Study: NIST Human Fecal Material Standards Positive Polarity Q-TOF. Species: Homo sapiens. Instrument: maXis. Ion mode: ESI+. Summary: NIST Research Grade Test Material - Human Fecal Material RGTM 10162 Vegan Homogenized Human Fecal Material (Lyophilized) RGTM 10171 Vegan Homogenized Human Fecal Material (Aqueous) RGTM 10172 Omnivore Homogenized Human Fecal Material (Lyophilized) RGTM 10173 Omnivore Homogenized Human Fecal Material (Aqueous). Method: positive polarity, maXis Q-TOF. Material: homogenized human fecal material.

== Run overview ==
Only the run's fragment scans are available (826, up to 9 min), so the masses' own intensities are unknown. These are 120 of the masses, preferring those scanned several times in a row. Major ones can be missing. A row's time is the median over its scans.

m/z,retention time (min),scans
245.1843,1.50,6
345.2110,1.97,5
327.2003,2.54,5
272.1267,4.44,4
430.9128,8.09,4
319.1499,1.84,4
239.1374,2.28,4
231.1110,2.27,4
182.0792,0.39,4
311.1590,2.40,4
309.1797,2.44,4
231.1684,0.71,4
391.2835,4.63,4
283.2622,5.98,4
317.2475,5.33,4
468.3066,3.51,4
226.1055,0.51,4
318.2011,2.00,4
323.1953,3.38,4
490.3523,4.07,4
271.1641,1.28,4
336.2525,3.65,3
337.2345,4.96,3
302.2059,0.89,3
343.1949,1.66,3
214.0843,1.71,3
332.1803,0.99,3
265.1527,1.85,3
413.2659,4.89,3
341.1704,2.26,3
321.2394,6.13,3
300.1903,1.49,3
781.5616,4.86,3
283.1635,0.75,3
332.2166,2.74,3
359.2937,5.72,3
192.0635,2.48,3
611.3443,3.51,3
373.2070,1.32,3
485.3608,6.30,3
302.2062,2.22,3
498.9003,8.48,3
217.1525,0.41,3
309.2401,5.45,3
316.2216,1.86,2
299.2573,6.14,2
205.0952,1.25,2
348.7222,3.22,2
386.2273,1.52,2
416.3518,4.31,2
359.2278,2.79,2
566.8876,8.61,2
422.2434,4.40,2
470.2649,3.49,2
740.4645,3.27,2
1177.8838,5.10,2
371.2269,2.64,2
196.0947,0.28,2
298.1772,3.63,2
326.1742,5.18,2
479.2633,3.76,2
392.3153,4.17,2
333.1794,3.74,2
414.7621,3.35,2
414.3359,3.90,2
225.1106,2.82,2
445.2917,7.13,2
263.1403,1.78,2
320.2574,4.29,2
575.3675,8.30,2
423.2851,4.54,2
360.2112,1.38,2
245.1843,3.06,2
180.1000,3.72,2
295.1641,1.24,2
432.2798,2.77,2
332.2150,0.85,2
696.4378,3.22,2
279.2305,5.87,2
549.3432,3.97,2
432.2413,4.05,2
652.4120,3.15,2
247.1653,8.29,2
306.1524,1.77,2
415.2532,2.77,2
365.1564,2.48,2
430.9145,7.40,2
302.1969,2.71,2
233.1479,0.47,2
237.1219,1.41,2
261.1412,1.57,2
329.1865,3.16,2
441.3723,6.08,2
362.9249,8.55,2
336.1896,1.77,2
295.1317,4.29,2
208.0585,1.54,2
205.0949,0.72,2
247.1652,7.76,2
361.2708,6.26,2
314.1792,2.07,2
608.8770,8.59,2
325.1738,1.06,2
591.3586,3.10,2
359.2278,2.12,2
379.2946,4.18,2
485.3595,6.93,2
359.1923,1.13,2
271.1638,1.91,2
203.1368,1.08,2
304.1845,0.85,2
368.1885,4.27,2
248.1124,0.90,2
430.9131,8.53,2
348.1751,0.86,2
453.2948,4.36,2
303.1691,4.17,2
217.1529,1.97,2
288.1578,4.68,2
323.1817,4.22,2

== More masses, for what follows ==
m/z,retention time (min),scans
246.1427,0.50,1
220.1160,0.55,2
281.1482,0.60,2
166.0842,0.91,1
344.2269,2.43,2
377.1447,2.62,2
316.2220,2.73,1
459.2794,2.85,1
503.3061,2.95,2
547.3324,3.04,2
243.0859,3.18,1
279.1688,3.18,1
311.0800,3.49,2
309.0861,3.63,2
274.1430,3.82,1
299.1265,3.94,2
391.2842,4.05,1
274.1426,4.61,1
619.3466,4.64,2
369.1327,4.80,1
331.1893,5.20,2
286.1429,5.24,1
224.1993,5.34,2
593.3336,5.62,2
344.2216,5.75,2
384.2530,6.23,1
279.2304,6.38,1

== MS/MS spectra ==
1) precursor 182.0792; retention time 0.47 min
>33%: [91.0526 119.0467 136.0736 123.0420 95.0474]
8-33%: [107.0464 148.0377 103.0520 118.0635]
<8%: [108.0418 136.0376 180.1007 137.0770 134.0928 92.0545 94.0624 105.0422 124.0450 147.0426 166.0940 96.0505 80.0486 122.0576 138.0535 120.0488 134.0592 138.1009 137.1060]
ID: [M+H]+ of C9H11NO3. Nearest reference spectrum Tyrosine, NC(Cc1ccc(O)cc1)C(=O)O; the fit is partial, so an isomer is as likely. Class: Carboxylic acids and derivatives.
Peak assignments: 147.0426 C9H7O2+ (loss of H2O + NH3); 136.0736 C8H10NO+ (loss of CH2O2); 123.0420 C7H7O2+ (loss of C2H5NO); 119.0467 C8H7O+ (loss of CH5NO2); 118.0635 C8H8N+ (loss of CH2O2 + H2O); 103.0520 C8H7+ (loss of CH5NO3); 95.0474 C6H7O+ (loss of C3H5NO2); 91.0526 C7H7+ (loss of C2H5NO3)

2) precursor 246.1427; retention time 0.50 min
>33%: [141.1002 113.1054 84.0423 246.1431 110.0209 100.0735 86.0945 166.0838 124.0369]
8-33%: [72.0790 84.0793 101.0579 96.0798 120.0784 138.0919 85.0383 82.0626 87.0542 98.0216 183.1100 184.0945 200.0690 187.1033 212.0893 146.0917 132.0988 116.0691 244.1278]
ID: [M+H]+ of C10H19N3O4; a weak lead is Asn-Leu, CC(C)CC(NC(=O)C(N)CC(N)=O)C(=O)O or something close to it. Class: Carboxylic acids and derivatives.
Peak assignments: 246.1431 precursor; 184.0945 C9H14NO3+ (loss of CH6N2O); 183.1100 C9H15N2O2+ (loss of CH5NO2); 166.0838 C9H12NO2+; 146.0917 C5H12N3O2+ (loss of C5H8O2); 141.1002 C7H13N2O+ (loss of C3H7NO3); 124.0369 C6H6NO2+; 120.0784 C8H10N+; 116.0691 C5H10NO2+ (loss of C5H10N2O2); 113.1054 C6H13N2+ (loss of C4H7NO4); 101.0579 C5H9O2+ (loss of C5H11N3O2); 100.0735 C5H10NO+ (loss of C5H10N2O3); 98.0216 C4H4NO2+ (loss of C6H16N2O2); 96.0798 C6H10N+ (loss of C4H10N2O4); 87.0542 C3H7N2O+ (loss of C7H13NO3); 86.0945 C5H12N+ (loss of C5H8N2O4); 85.0383 C3H5N2O+ (loss of C7H15NO3); 84.0793 C5H10N+ (loss of C5H10N2O4); 84.0423 C4H6NO+ (loss of C6H14N2O3); 72.0790 C4H10N+ (loss of C6H10N2O4)

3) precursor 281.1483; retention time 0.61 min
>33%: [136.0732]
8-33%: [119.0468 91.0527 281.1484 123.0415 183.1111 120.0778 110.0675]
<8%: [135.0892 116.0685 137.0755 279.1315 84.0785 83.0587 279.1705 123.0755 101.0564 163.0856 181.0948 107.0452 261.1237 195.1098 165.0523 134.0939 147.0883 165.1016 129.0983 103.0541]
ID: [M+H]+ of C14H20N2O4; a weak lead is Tyrosyl-Valine, CC(C)C(NC(=O)C(N)Cc1ccc(O)cc1)C(=O)O or something close to it. Class: Carboxylic acids and derivatives.
Peak assignments: 281.1484 precursor; 195.1098 C10H15N2O2+ (loss of C4H6O2); 183.1111 C9H15N2O2+ (loss of C5H6O2); 181.0948 C9H13N2O2+ (loss of C5H8O2); 163.0856 C9H11N2O+ (loss of C5H10O3); 136.0732 C8H10NO+ (loss of C6H11NO3); 135.0892 C8H11N2+ (loss of C6H10O4); 123.0755 C3H11N2O3+ (loss of C11H10O); 123.0415 C7H7O2+ (loss of C7H14N2O2); 119.0468 C8H7O+ (loss of C6H14N2O3); 116.0685 C5H10NO2+ (loss of C9H11NO2); 107.0452 C2H7N2O3+ (loss of C12H14O); 91.0527 C7H7+ (loss of C7H14N2O4); 84.0785 C5H10N+ (loss of C9H11NO4); 83.0587 C4H7N2+ (loss of C10H14O4)

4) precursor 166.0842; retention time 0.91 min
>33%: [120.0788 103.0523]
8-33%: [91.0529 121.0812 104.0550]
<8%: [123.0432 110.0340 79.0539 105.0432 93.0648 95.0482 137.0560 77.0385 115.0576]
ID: [M+H]+ of C9H11NO2; best candidate, uncertain: Phenylalanine, NC(Cc1ccccc1)C(=O)O. Class: Carboxylic acids and derivatives.
Peak assignments: 123.0432 C7H7O2+ (loss of C2H5N); 120.0788 C8H10N+ (loss of CH2O2); 103.0523 C8H7+ (loss of CH5NO2); 91.0529 C7H7+ (loss of C2H5NO2); 79.0539 C6H7+ (loss of C3H5NO2)
Ranked candidates for C9H11NO2 [M+H]+: Phenylalanine, NC(Cc1ccccc1)C(=O)O: 70%; something else: 30%

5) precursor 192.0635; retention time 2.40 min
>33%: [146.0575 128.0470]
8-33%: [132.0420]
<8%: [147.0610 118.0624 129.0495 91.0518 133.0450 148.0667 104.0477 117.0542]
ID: [M+H]+, C10H9NO3, c1ccc2c(c1)C(CC(=O)O)C(O)=N2, (2-oxo-2,3-dihydro-1H-indol-3-yl)acetic acid [level 2] The isomer 2-oxo-1,2,3,4-tetrahydroquinoline-4-carboxylic acid (O=C1CC(C(=O)O)c2ccccc2N1) fits about as well. Belongs to Organoheterocyclic compounds > Indoles and derivatives.
Peak assignments: 146.0575 C9H8NO+ (loss of CH2O2); 132.0420 C8H6NO+ (loss of C2H4O2); 128.0470 C9H6N+ (loss of CH2O2 + H2O); 118.0624 C8H8N+ (loss of C2H2O3); 104.0477 C7H6N+ (loss of C3H4O3); 91.0518 C7H7+ (loss of C3H3NO3)

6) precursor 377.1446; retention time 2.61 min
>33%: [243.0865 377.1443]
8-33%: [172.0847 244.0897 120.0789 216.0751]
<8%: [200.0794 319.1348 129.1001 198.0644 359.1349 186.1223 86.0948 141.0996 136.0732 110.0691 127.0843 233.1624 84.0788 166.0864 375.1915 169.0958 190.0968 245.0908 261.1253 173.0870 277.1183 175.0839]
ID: C17H20N4O6, [M+H]+: Riboflavin or an isomer (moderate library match). Cc1cc2nc3c(=O)[nH]c(=O)nc-3n(CC(O)C(O)C(O)CO)c2cc1C. Class: Pteridines and derivatives.
Peak assignments: 377.1443 precursor; 200.0794 C11H10N3O+ (loss of C6H11NO5); 198.0644 C11H8N3O+ (loss of C6H13NO5); 172.0847 C10H10N3+

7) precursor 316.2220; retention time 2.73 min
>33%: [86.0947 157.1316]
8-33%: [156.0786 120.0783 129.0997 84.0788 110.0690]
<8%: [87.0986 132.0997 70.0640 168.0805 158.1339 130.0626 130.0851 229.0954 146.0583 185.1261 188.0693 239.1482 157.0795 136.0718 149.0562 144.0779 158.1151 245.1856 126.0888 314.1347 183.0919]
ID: [M+H]+ of C15H29N3O4; a weak lead is Ala-Leu-Ile, CCC(C)C(NC(=O)C(CC(C)C)NC(=O)C(C)N)C(=O)O or something close to it.
Peak assignments: 185.1261 C9H17N2O2+ (loss of C6H13NO2); 157.1316 C8H17N2O+ (loss of C7H13NO3); 156.0786 C11H10N+; 146.0583 C9H8NO+; 144.0779 C10H10N+; 132.0997 C6H14NO2+ (loss of C9H16N2O2); 130.0851 C6H12NO2+ (loss of C9H18N2O2); 130.0626 C9H8N+; 129.0997 C6H13N2O+ (loss of C9H17NO3); 120.0783 C8H10N+; 110.0690 C5H8N3+; 86.0947 C5H12N+; 84.0788 C5H10N+; 70.0640 C4H8N+

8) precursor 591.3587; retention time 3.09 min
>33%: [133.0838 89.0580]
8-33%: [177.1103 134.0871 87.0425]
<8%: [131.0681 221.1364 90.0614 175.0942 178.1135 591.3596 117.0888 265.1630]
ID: Neutral formula C26H54O14 ([M+H]+); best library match HO-PEG13-OH, SMILES O(CCOCCOCCO)CCOCCOCCOCCOCCOCCOCCOCCOCCOCCO.
Peak assignments: 265.1630 C12H25O6+; 221.1364 C10H21O5+; 177.1103 C8H17O4+; 175.0942 C8H15O4+; 133.0838 C6H13O3+; 131.0681 C6H11O3+; 117.0888 C6H13O2+; 89.0580 C4H9O2+; 87.0425 C4H7O2+

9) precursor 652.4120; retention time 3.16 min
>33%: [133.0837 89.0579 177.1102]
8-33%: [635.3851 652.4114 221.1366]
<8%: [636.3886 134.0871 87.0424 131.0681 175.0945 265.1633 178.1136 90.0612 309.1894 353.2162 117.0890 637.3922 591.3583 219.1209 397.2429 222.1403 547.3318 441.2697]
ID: Tentative: HO-PEG14-OH (C28H58O15, [M+NH4]+), C(COCCOCCOCCOCCO)OCCOCCOCCOCCOCCOCCOCCOCCOCCO, or a close isomer.
Peak assignments: 652.4114 precursor; 221.1366 C10H21O5+; 177.1102 C8H17O4+; 175.0945 C8H15O4+; 133.0837 C6H13O3+; 131.0681 C6H11O3+; 117.0890 C6H13O2+; 89.0579 C4H9O2+; 87.0424 C4H7O2+

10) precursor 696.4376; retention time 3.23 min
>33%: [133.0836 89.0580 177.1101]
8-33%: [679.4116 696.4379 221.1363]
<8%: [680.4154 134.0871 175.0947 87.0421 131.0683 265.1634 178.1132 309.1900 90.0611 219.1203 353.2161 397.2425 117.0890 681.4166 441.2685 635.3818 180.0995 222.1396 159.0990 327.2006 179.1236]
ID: Likely HO-PEG15-OH, OCCOCCOCCOCCOCCOCCOCCOCCOCCOCCOCCOCCOCCOCCOCCO (C30H62O16, [M+NH4]+). Class: Organooxygen compounds.
Peak assignments: 696.4379 precursor; 265.1634 C12H25O6+; 221.1363 C10H21O5+; 177.1101 C8H17O4+; 175.0947 C8H15O4+; 133.0836 C6H13O3+; 131.0683 C6H11O3+; 89.0580 C4H9O2+; 87.0421 C4H7O2+
Ranked candidates for C30H62O16 [M+NH4]+: HO-PEG15-OH, OCCOCCOCCOCCOCCOCCOCCOCCOCCOCCOCCOCCOCCOCCOCCO: 76%; something else: 24%

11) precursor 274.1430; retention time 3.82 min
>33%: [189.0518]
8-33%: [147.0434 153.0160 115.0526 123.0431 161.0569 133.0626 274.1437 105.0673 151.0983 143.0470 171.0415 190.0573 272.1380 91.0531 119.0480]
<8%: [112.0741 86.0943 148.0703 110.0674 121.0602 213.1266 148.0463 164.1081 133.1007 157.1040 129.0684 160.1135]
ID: [M+H]+ of C16H19NO3; best candidate, uncertain: O=C(C=CC=Cc1ccc(O)c(O)c1)N1CCCCC1.
Peak assignments: 213.1266 C15H17O+ (loss of CH3NO2); 189.0518 C11H9O3+ (loss of C5H11N); 171.0415 C11H7O2+ (loss of C5H13NO); 161.0569 C10H9O2+ (loss of C6H11NO); 147.0434 C9H7O2+ (loss of C7H13NO); 143.0470 C10H7O+ (loss of C6H13NO2); 133.1007 C10H13+ (loss of C6H7NO3); 133.0626 C9H9O+ (loss of C7H11NO2); 129.0684 C10H9+ (loss of C6H11NO3); 123.0431 C7H7O2+ (loss of C9H13NO); 119.0480 C8H7O+ (loss of C8H13NO2); 115.0526 C9H7+ (loss of C7H13NO3); 112.0741 C6H10NO+ (loss of C10H10O2); 105.0673 C8H9+ (loss of C8H11NO3); 91.0531 C7H7+ (loss of C9H13NO3); 86.0943 C5H12N+ (loss of C11H8O3)
Ranked candidates for C16H19NO3 [M+H]+: O=C(C=CC=Cc1ccc(O)c(O)c1)N1CCCCC1: 62%; O=C(C=CC=Cc1cccc(O)c1O)N1CCCCC1 (in silico): 3%; something else: 35%

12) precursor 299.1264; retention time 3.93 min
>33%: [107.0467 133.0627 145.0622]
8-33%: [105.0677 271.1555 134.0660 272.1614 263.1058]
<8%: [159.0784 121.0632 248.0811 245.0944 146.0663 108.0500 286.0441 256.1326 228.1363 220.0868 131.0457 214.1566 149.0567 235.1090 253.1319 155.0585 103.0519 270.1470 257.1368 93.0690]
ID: C18H18O4, [M+H]+: Enterolactone or an isomer (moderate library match). O=C1OCC(Cc2cccc(O)c2)C1Cc1cccc(O)c1. Compound class: Lignans, neolignans and related compounds / Furanoid lignans.
Peak assignments: 263.1058 C18H15O2+ (loss of 2 H2O); 245.0944 C18H13O+ (loss of 3 H2O); 235.1090 C17H15O+ (loss of CH2O2 + H2O); 159.0784 C11H11O+ (loss of C7H8O3); 149.0567 C9H9O2+ (loss of C9H10O2); 145.0622 C10H9O+ (loss of C8H10O3); 133.0627 C9H9O+ (loss of C9H10O3); 121.0632 C8H9O+ (loss of C10H10O3); 107.0467 C7H7O+ (loss of C11H12O3); 105.0677 C8H9+ (loss of C10H10O4)

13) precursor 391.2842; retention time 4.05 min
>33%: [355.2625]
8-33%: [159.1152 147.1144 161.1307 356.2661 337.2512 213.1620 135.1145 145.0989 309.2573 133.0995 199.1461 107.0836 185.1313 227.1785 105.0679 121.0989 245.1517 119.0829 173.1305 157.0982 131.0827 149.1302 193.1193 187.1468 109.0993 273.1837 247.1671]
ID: C24H40O5, seen as [M+H-H2O]+. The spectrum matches cholic acid, CC(CCC(=O)O)C1CCC2C3C(O)CC4CC(O)CCC4(C)C3CC(O)C12C (MSI level 2). Could also be 6a,12a-Dihydroxylithocholic acid (CC(CCC(=O)O)C1CCC2C3CC(O)C4CC(O)CCC4(C)C3CC(O)C12C). (Lipids and lipid-like molecules / Steroids and steroid derivatives).
Peak assignments: 337.2512 C24H33O+ (loss of 3 H2O); 273.1837 C18H25O2+ (loss of C6H14O2); 247.1671 C16H23O2+ (loss of C8H16O2); 245.1517 C16H21O2+ (loss of C8H18O2); 227.1785 C17H23+ (loss of C7H16O4); 213.1620 C16H21+ (loss of C8H18O4); 199.1461 C15H19+ (loss of C9H20O4); 193.1193 C12H17O2+ (loss of C12H22O2); 187.1468 C14H19+; 185.1313 C14H17+; 173.1305 C13H17+; 161.1307 C12H17+; 159.1152 C12H15+; 157.0982 C12H13+; 149.1302 C11H17+; 147.1144 C11H15+; 145.0989 C11H13+; 135.1145 C10H15+; 133.0995 C10H13+; 131.0827 C10H11+; 121.0989 C9H13+; 119.0829 C9H11+; 109.0993 C8H13+; 107.0836 C8H11+; 105.0679 C8H9+

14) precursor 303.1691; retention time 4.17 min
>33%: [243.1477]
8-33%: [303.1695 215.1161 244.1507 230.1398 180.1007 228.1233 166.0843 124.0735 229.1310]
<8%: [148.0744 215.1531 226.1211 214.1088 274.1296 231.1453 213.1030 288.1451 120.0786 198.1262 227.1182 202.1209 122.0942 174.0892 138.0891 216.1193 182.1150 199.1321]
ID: [M+H]+ of C17H22N2O3; a weak lead is CCC1=C(C)C(=O)NC1=Cc1[nH]c(C)c(CCC(=O)O)c1C or something close to it. Class: Tetrapyrroles and derivatives.
Peak assignments: 303.1695 precursor; 243.1477 C15H19N2O+ (loss of C2H4O2); 229.1310 C14H17N2O+ (loss of C3H6O2); 226.1211 C15H16NO+ (loss of C2H7NO2); 215.1531 C14H19N2+ (loss of C3H4O3); 215.1161 C13H15N2O+ (loss of C4H8O2); 180.1007 C10H14NO2+ (loss of C7H9NO); 166.0843 C9H12NO2+ (loss of C8H11NO); 148.0744 C9H10NO+ (loss of C8H13NO2); 124.0735 C7H10NO+ (loss of C10H13NO2)
Ranked candidates for C17H22N2O3 [M+H]+: CCC1=C(C)C(=O)NC1=Cc1[nH]c(C)c(CCC(=O)O)c1C: 20%; CCC1=C(CC)C(=Cc2[nH]cc(CCC(=O)O)c2C)NC1=O: 4%; CCC1=C(C)C(=O)NC1=Cc1cc(C)c(CCCC(=O)O)[nH]1: 3%; something else: 73%

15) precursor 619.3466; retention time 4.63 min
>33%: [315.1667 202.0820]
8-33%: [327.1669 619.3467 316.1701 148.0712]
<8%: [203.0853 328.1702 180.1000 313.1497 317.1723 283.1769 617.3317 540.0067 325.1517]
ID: Likely Stercobilinogen, CCC1C(=O)NC(Cc2[nH]c(Cc3[nH]c(CC4NC(=O)C(C)C4CC)c(C)c3CCC(=O)O)c(CCC(=O)O)c2C)C1C (C33H48N4O6, [M+Na]+).
Peak assignments: 619.3467 precursor; 202.0820 C10H13NNaO2+
Ranked candidates for C33H48N4O6 [M+Na]+: Stercobilinogen, CCC1C(=O)NC(Cc2[nH]c(Cc3[nH]c(CC4NC(=O)C(C)C4CC)c(C)c3CCC(=O)O)c(CCC(=O)O)c2C)C1C: 77%; something else: 23%

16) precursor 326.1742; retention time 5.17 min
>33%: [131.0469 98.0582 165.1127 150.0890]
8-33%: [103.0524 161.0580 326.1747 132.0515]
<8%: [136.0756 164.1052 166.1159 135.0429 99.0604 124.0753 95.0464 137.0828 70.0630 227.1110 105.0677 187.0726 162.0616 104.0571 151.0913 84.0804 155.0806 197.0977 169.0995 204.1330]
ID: [M+H]+ of C20H23NO3; best candidate, uncertain: O=C(C=CC=CCCC=Cc1ccc2c(c1)OCO2)N1CCCC1. Class: Benzodioxoles.
Peak assignments: 326.1747 precursor; 164.1052 C10H14NO+ (loss of C10H10O2); 161.0580 C10H9O2+ (loss of C10H15NO); 150.0890 C9H12NO+ (loss of C11H12O2); 136.0756 C8H10NO+ (loss of C12H14O2); 135.0429 C8H7O2+ (loss of C12H17NO); 131.0469 C9H7O+ (loss of C11H17NO2); 124.0753 C7H10NO+; 103.0524 C8H7+; 98.0582 C5H8NO+
Ranked candidates for C20H23NO3 [M+H]+: O=C(C=CC=CCCC=Cc1ccc2c(c1)OCO2)N1CCCC1: 70%; something else: 30%

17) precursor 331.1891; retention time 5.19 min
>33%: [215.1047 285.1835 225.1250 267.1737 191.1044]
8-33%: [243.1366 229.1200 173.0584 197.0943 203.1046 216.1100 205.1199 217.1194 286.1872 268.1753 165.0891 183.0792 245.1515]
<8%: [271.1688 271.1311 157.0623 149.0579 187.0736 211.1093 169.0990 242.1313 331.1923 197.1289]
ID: Tentative: carnosol (C20H26O4, [M+H]+), CC(C)c1cc2c(c(O)c1O)C13CCCC(C)(C)C1CC2OC3=O, or a close isomer. Compound class: Lipids and lipid-like molecules / Prenol lipids.
Peak assignments: 285.1835 C19H25O2+ (loss of CH2O2); 271.1311 C17H19O3+ (loss of C3H8O); 267.1737 C19H23O+ (loss of CH2O2 + H2O); 245.1515 C16H21O2+ (loss of C4H6O2); 243.1366 C16H19O2+ (loss of C4H8O2); 229.1200 C15H17O2+ (loss of C5H10O2); 225.1250 C16H17O+ (loss of C4H10O3); 217.1194 C14H17O2+ (loss of C6H10O2); 215.1047 C14H15O2+ (loss of C6H12O2); 211.1093 C15H15O+ (loss of C5H12O3); 205.1199 C13H17O2+ (loss of C7H10O2); 203.1046 C13H15O2+ (loss of C7H12O2); 197.1289 C15H17+ (loss of C5H10O4); 197.0943 C14H13O+ (loss of C6H14O3); 191.1044 C12H15O2+ (loss of C8H12O2); 187.0736 C12H11O2+ (loss of C8H16O2); 183.0792 C13H11O+ (loss of C7H16O3); 173.0584 C11H9O2+ (loss of C9H18O2); 169.0990 C13H13+ (loss of C7H14O4); 165.0891 C10H13O2+ (loss of C10H14O2); 149.0579 C9H9O2+ (loss of C11H18O2)

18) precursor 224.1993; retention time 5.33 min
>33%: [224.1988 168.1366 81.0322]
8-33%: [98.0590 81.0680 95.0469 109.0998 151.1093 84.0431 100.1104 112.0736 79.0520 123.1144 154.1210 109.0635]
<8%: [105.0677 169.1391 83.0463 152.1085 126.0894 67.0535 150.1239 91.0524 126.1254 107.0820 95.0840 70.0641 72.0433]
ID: Probably FA 10:2 amide of isobutylamine, C14H25NO, as [M+H]+.
Peak assignments: 224.1988 precursor; 168.1366 C10H18NO+ (loss of C4H8); 154.1210 C9H16NO+ (loss of C5H10); 151.1093 C10H15O+ (loss of C4H11N); 126.1254 C8H16N+ (loss of C6H10O); 126.0894 C7H12NO+ (loss of C7H14); 123.1144 C9H15+ (loss of C5H11NO); 112.0736 C6H10NO+ (loss of C8H16); 109.0998 C8H13+ (loss of C6H13NO); 109.0635 C7H9O+ (loss of C7H17N); 105.0677 C8H9+; 100.1104 C6H14N+ (loss of C8H12O); 98.0590 C5H8NO+ (loss of C9H18); 95.0840 C7H11+ (loss of C7H15NO); 95.0469 C6H7O+ (loss of C8H19N); 91.0524 C7H7+; 84.0431 C4H6NO+ (loss of C10H20); 81.0680 C6H9+ (loss of C8H17NO); 81.0322 C5H5O+ (loss of C9H21N); 79.0520 C6H7+ (loss of C8H19NO); 72.0433 C3H6NO+ (loss of C11H20); 70.0641 C4H8N+ (loss of C10H18O); 67.0535 C5H7+ (loss of C9H19NO)

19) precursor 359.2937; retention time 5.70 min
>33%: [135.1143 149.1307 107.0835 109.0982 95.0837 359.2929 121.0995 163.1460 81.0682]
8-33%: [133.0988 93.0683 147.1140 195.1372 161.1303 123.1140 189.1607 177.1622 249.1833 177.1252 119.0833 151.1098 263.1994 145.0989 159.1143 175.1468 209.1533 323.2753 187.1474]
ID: [M+H-H2O]+ of Lithocholic acid (C24H40O3); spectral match. CC(CCC(=O)O)C1CCC2C3CCC4CC(O)CCC4(C)C3CCC12C. Belongs to Lipids and lipid-like molecules / Steroids and steroid derivatives.
Peak assignments: 359.2929 precursor; 263.1994 C17H27O2+ (loss of C7H12); 249.1833 C16H25O2+ (loss of C8H14); 195.1372 C12H19O2+ (loss of C12H20); 189.1607 C14H21+ (loss of C10H18O2); 187.1474 C14H19+ (loss of C10H20O2); 177.1622 C13H21+ (loss of C11H18O2); 177.1252 C12H17O+ (loss of C12H22O); 175.1468 C13H19+ (loss of C11H20O2); 163.1460 C12H19+ (loss of C12H20O2); 161.1303 C12H17+ (loss of C12H22O2); 159.1143 C12H15+; 151.1098 C10H15O+; 149.1307 C11H17+; 147.1140 C11H15+; 145.0989 C11H13+; 135.1143 C10H15+; 133.0988 C10H13+; 121.0995 C9H13+; 119.0833 C9H11+; 107.0835 C8H11+; 95.0837 C7H11+

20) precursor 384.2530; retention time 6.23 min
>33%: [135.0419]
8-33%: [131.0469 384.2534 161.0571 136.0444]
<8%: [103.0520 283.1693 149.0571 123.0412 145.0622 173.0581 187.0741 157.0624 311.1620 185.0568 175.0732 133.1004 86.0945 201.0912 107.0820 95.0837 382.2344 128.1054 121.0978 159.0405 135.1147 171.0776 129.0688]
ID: guineensine, C24H33NO3, [M+H]+, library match (level 2). SMILES CC(C)CNC(=O)C=CC=CCCCCCCC=Cc1ccc2c(c1)OCO2 Chain isomers are possible. Compound class: Organoheterocyclic compounds / Benzodioxoles.
Peak assignments: 384.2534 precursor; 187.0741 C12H11O2+ (loss of C12H23NO); 185.0568 C12H9O2+ (loss of C12H25NO); 175.0732 C11H11O2+; 173.0581 C11H9O2+; 171.0776 C12H11O+; 161.0571 C10H9O2+; 157.0624 C11H9O+; 149.0571 C9H9O2+; 145.0622 C10H9O+; 135.0419 C8H7O2+; 131.0469 C9H7O+; 129.0688 C10H9+; 103.0520 C8H7+

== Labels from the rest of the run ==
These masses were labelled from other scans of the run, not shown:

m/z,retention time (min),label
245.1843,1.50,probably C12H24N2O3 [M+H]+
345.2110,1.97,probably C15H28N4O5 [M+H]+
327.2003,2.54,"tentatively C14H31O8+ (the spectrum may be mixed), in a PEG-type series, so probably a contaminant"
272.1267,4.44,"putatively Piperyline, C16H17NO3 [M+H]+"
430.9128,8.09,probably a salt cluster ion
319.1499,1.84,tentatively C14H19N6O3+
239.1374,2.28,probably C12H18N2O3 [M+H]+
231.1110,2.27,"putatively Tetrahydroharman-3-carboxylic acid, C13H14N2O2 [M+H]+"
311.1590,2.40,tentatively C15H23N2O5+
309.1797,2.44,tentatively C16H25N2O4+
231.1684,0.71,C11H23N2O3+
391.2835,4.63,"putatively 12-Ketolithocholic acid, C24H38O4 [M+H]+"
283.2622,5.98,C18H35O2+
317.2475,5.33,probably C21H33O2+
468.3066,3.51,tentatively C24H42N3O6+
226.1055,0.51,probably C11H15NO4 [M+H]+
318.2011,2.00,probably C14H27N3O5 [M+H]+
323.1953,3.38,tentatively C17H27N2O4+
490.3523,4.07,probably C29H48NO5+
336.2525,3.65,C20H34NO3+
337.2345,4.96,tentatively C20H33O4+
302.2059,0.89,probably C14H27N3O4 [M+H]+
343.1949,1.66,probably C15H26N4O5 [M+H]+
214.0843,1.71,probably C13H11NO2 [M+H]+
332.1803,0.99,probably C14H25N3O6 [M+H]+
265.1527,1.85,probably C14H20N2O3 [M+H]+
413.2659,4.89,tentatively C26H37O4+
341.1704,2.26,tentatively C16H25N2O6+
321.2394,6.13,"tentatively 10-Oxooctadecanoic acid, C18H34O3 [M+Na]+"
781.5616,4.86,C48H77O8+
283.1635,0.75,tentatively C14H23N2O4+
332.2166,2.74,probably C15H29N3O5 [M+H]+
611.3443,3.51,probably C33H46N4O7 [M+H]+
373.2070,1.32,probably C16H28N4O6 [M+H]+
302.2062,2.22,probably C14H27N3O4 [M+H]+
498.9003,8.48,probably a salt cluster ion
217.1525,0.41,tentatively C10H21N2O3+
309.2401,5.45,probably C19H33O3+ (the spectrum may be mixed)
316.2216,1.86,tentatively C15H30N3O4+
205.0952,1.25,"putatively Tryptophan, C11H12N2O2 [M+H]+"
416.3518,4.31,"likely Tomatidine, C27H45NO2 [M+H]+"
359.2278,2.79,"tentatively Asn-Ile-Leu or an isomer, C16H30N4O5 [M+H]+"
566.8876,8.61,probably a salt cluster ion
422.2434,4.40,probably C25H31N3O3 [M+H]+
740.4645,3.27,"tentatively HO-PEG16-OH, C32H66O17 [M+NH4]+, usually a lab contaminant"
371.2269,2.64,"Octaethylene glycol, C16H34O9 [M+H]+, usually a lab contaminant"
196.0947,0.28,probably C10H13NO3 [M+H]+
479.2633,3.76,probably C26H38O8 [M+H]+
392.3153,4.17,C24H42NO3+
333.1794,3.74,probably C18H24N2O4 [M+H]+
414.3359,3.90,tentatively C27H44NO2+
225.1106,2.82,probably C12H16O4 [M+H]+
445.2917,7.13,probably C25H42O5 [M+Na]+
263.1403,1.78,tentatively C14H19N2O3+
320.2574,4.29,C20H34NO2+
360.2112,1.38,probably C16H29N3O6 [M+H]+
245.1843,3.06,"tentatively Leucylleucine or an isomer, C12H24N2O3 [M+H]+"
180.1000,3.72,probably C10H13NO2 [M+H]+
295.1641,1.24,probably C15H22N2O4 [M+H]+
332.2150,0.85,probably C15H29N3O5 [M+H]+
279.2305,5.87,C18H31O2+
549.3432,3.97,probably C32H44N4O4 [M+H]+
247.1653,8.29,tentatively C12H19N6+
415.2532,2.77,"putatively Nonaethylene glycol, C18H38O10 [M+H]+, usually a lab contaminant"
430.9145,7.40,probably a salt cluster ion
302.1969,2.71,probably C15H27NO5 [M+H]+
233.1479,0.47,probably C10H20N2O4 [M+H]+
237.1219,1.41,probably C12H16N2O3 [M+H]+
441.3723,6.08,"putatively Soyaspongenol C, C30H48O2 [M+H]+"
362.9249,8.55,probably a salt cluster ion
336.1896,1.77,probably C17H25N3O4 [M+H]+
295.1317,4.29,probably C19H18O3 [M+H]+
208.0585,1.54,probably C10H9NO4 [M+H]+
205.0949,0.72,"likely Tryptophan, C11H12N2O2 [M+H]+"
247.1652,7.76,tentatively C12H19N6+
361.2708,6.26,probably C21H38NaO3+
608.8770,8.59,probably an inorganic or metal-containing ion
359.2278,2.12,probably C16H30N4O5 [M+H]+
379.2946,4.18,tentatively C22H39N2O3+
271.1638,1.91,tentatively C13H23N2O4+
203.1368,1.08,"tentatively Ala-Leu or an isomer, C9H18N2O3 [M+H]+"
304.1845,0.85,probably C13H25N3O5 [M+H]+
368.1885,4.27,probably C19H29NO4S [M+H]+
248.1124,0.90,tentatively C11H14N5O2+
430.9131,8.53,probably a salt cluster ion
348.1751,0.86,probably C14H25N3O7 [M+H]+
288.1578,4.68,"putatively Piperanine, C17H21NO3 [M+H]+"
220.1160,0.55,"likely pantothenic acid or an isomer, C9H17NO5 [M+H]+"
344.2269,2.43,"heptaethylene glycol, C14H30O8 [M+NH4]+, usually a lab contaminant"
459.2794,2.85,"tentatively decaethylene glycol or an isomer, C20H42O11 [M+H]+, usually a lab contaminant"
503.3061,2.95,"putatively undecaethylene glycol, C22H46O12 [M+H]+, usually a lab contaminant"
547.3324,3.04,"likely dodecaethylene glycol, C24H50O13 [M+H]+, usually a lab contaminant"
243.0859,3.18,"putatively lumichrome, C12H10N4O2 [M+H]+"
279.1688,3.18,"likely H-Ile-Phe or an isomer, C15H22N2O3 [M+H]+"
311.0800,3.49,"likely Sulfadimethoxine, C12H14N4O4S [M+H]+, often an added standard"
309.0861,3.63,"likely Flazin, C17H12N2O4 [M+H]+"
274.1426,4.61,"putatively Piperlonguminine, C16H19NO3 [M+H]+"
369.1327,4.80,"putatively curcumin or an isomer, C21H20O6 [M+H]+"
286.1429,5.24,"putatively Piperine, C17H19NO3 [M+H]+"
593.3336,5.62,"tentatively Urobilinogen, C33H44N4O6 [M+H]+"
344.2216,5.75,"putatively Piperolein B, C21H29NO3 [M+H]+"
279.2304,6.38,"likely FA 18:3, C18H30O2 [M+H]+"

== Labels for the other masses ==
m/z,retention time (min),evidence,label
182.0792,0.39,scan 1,"tentatively Tyrosine or an isomer, C9H11NO3 [M+H]+"
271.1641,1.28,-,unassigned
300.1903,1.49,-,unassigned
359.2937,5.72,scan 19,"putatively Lithocholic acid, C24H40O3 [M+H-H2O]+"
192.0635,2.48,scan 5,"putatively (2-oxo-2,3-dihydro-1H-indol-3-yl)acetic acid or an isomer, C10H9NO3 [M+H]+"
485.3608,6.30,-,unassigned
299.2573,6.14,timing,probably [M+H]+ of the molecule that gives 321.2394 (tentatively 10-Oxooctadecanoic acid)
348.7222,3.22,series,"likely a PEG-type polymer or detergent, one of a series with steps of C2H4O"
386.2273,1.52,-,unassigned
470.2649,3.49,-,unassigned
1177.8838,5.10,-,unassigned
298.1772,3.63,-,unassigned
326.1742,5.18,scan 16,"tentatively O=C(C=CC=CCCC=Cc1ccc2c(c1)OCO2)N1CCCC1, C20H23NO3 [M+H]+"
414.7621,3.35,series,"likely a PEG-type polymer or detergent, one of a series with steps of C2H4O"
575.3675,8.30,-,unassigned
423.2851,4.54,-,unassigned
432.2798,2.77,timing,"probably [M+NH4]+ of the molecule that gives 415.2532 (putatively Nonaethylene glycol), usually a lab contaminant"
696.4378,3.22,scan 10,"likely HO-PEG15-OH, C30H62O16 [M+NH4]+, usually a lab contaminant"
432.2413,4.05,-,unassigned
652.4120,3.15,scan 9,"tentatively HO-PEG14-OH or an isomer, C28H58O15 [M+NH4]+, usually a lab contaminant"
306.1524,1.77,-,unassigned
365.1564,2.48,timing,"probably [M+K]+ of the molecule that gives 344.2269 (heptaethylene glycol), usually a lab contaminant"
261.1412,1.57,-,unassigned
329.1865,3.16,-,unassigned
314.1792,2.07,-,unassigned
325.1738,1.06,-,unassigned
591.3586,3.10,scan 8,"putatively HO-PEG13-OH, C26H54O14 [M+H]+, usually a lab contaminant"
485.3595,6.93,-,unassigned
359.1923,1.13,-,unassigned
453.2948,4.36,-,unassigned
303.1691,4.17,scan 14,"tentatively CCC1=C(C)C(=O)NC1=Cc1[nH]c(C)c(CCC(=O)O)c1C or an isomer, C17H22N2O3 [M+H]+"
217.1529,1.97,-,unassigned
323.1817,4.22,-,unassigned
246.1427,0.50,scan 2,"tentatively Asn-Leu or an isomer, C10H19N3O4 [M+H]+"
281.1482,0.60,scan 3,"tentatively Tyrosyl-Valine or an isomer, C14H20N2O4 [M+H]+"
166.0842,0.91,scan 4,"tentatively Phenylalanine, C9H11NO2 [M+H]+"
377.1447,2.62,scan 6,"tentatively Riboflavin or an isomer, C17H20N4O6 [M+H]+"
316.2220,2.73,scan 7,"tentatively Ala-Leu-Ile or an isomer, C15H29N3O4 [M+H]+"
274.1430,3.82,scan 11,"tentatively O=C(C=CC=Cc1ccc(O)c(O)c1)N1CCCCC1, C16H19NO3 [M+H]+"
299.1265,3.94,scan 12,"tentatively Enterolactone or an isomer, C18H18O4 [M+H]+"
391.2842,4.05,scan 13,"putatively cholic acid or an isomer, C24H40O5 [M+H-H2O]+"
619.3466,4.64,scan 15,"likely Stercobilinogen, C33H48N4O6 [M+Na]+"
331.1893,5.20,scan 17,"tentatively carnosol or an isomer, C20H26O4 [M+H]+"
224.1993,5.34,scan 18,"likely FA 10:2 amide of isobutylamine, C14H25NO [M+H]+"
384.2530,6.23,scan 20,"putatively guineensine or an isomer, C24H33NO3 [M+H]+"

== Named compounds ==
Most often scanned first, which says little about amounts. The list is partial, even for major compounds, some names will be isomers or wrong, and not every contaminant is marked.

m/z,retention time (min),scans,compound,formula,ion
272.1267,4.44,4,putatively Piperyline,C16H17NO3,[M+H]+
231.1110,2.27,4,putatively Tetrahydroharman-3-carboxylic acid,C13H14N2O2,[M+H]+
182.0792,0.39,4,tentatively Tyrosine or an isomer,C9H11NO3,[M+H]+
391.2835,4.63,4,putatively 12-Ketolithocholic acid,C24H38O4,[M+H]+
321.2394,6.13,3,tentatively 10-Oxooctadecanoic acid,C18H34O3,[M+Na]+
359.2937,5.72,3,putatively Lithocholic acid,C24H40O3,[M+H-H2O]+
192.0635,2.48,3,"putatively (2-oxo-2,3-dihydro-1H-indol-3-yl)acetic acid or an isomer",C10H9NO3,[M+H]+
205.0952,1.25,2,putatively Tryptophan,C11H12N2O2,[M+H]+
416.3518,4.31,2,likely Tomatidine,C27H45NO2,[M+H]+
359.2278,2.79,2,tentatively Asn-Ile-Leu or an isomer,C16H30N4O5,[M+H]+
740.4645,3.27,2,"tentatively HO-PEG16-OH, usually a lab contaminant",C32H66O17,[M+NH4]+
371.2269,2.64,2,"Octaethylene glycol, usually a lab contaminant",C16H34O9,[M+H]+
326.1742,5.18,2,tentatively O=C(C=CC=CCCC=Cc1ccc2c(c1)OCO2)N1CCCC1,C20H23NO3,[M+H]+
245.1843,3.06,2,tentatively Leucylleucine or an isomer,C12H24N2O3,[M+H]+
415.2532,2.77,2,"putatively Nonaethylene glycol, usually a lab contaminant",C18H38O10,[M+H]+
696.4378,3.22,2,"likely HO-PEG15-OH, usually a lab contaminant",C30H62O16,[M+NH4]+
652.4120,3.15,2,"tentatively HO-PEG14-OH or an isomer, usually a lab contaminant",C28H58O15,[M+NH4]+
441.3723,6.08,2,putatively Soyaspongenol C,C30H48O2,[M+H]+
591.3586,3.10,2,"putatively HO-PEG13-OH, usually a lab contaminant",C26H54O14,[M+H]+
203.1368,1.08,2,tentatively Ala-Leu or an isomer,C9H18N2O3,[M+H]+
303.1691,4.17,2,tentatively CCC1=C(C)C(=O)NC1=Cc1[nH]c(C)c(CCC(=O)O)c1C or an isomer,C17H22N2O3,[M+H]+
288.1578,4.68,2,putatively Piperanine,C17H21NO3,[M+H]+
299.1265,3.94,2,tentatively Enterolactone or an isomer,C18H18O4,[M+H]+
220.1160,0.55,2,likely pantothenic acid or an isomer,C9H17NO5,[M+H]+
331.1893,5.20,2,tentatively carnosol or an isomer,C20H26O4,[M+H]+
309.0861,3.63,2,likely Flazin,C17H12N2O4,[M+H]+
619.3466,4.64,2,likely Stercobilinogen,C33H48N4O6,[M+Na]+
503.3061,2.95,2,"putatively undecaethylene glycol, usually a lab contaminant",C22H46O12,[M+H]+
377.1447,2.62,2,tentatively Riboflavin or an isomer,C17H20N4O6,[M+H]+
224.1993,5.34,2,likely FA 10:2 amide of isobutylamine,C14H25NO,[M+H]+
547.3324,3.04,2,"likely dodecaethylene glycol, usually a lab contaminant",C24H50O13,[M+H]+
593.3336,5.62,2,tentatively Urobilinogen,C33H44N4O6,[M+H]+
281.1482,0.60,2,tentatively Tyrosyl-Valine or an isomer,C14H20N2O4,[M+H]+
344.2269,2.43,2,"heptaethylene glycol, usually a lab contaminant",C14H30O8,[M+NH4]+
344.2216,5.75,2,putatively Piperolein B,C21H29NO3,[M+H]+
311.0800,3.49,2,"likely Sulfadimethoxine, often an added standard",C12H14N4O4S,[M+H]+
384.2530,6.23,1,putatively guineensine or an isomer,C24H33NO3,[M+H]+
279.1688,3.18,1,likely H-Ile-Phe or an isomer,C15H22N2O3,[M+H]+
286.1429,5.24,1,putatively Piperine,C17H19NO3,[M+H]+
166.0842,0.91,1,tentatively Phenylalanine,C9H11NO2,[M+H]+
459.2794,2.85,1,"tentatively decaethylene glycol or an isomer, usually a lab contaminant",C20H42O11,[M+H]+
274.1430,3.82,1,tentatively O=C(C=CC=Cc1ccc(O)c(O)c1)N1CCCCC1,C16H19NO3,[M+H]+
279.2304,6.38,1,likely FA 18:3,C18H30O2,[M+H]+
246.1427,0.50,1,tentatively Asn-Leu or an isomer,C10H19N3O4,[M+H]+
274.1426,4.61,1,putatively Piperlonguminine,C16H19NO3,[M+H]+
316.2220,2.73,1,tentatively Ala-Leu-Ile or an isomer,C15H29N3O4,[M+H]+
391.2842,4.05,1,putatively cholic acid or an isomer,C24H40O5,[M+H-H2O]+
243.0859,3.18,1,putatively lumichrome,C12H10N4O2,[M+H]+
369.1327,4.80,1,putatively curcumin or an isomer,C21H20O6,[M+H]+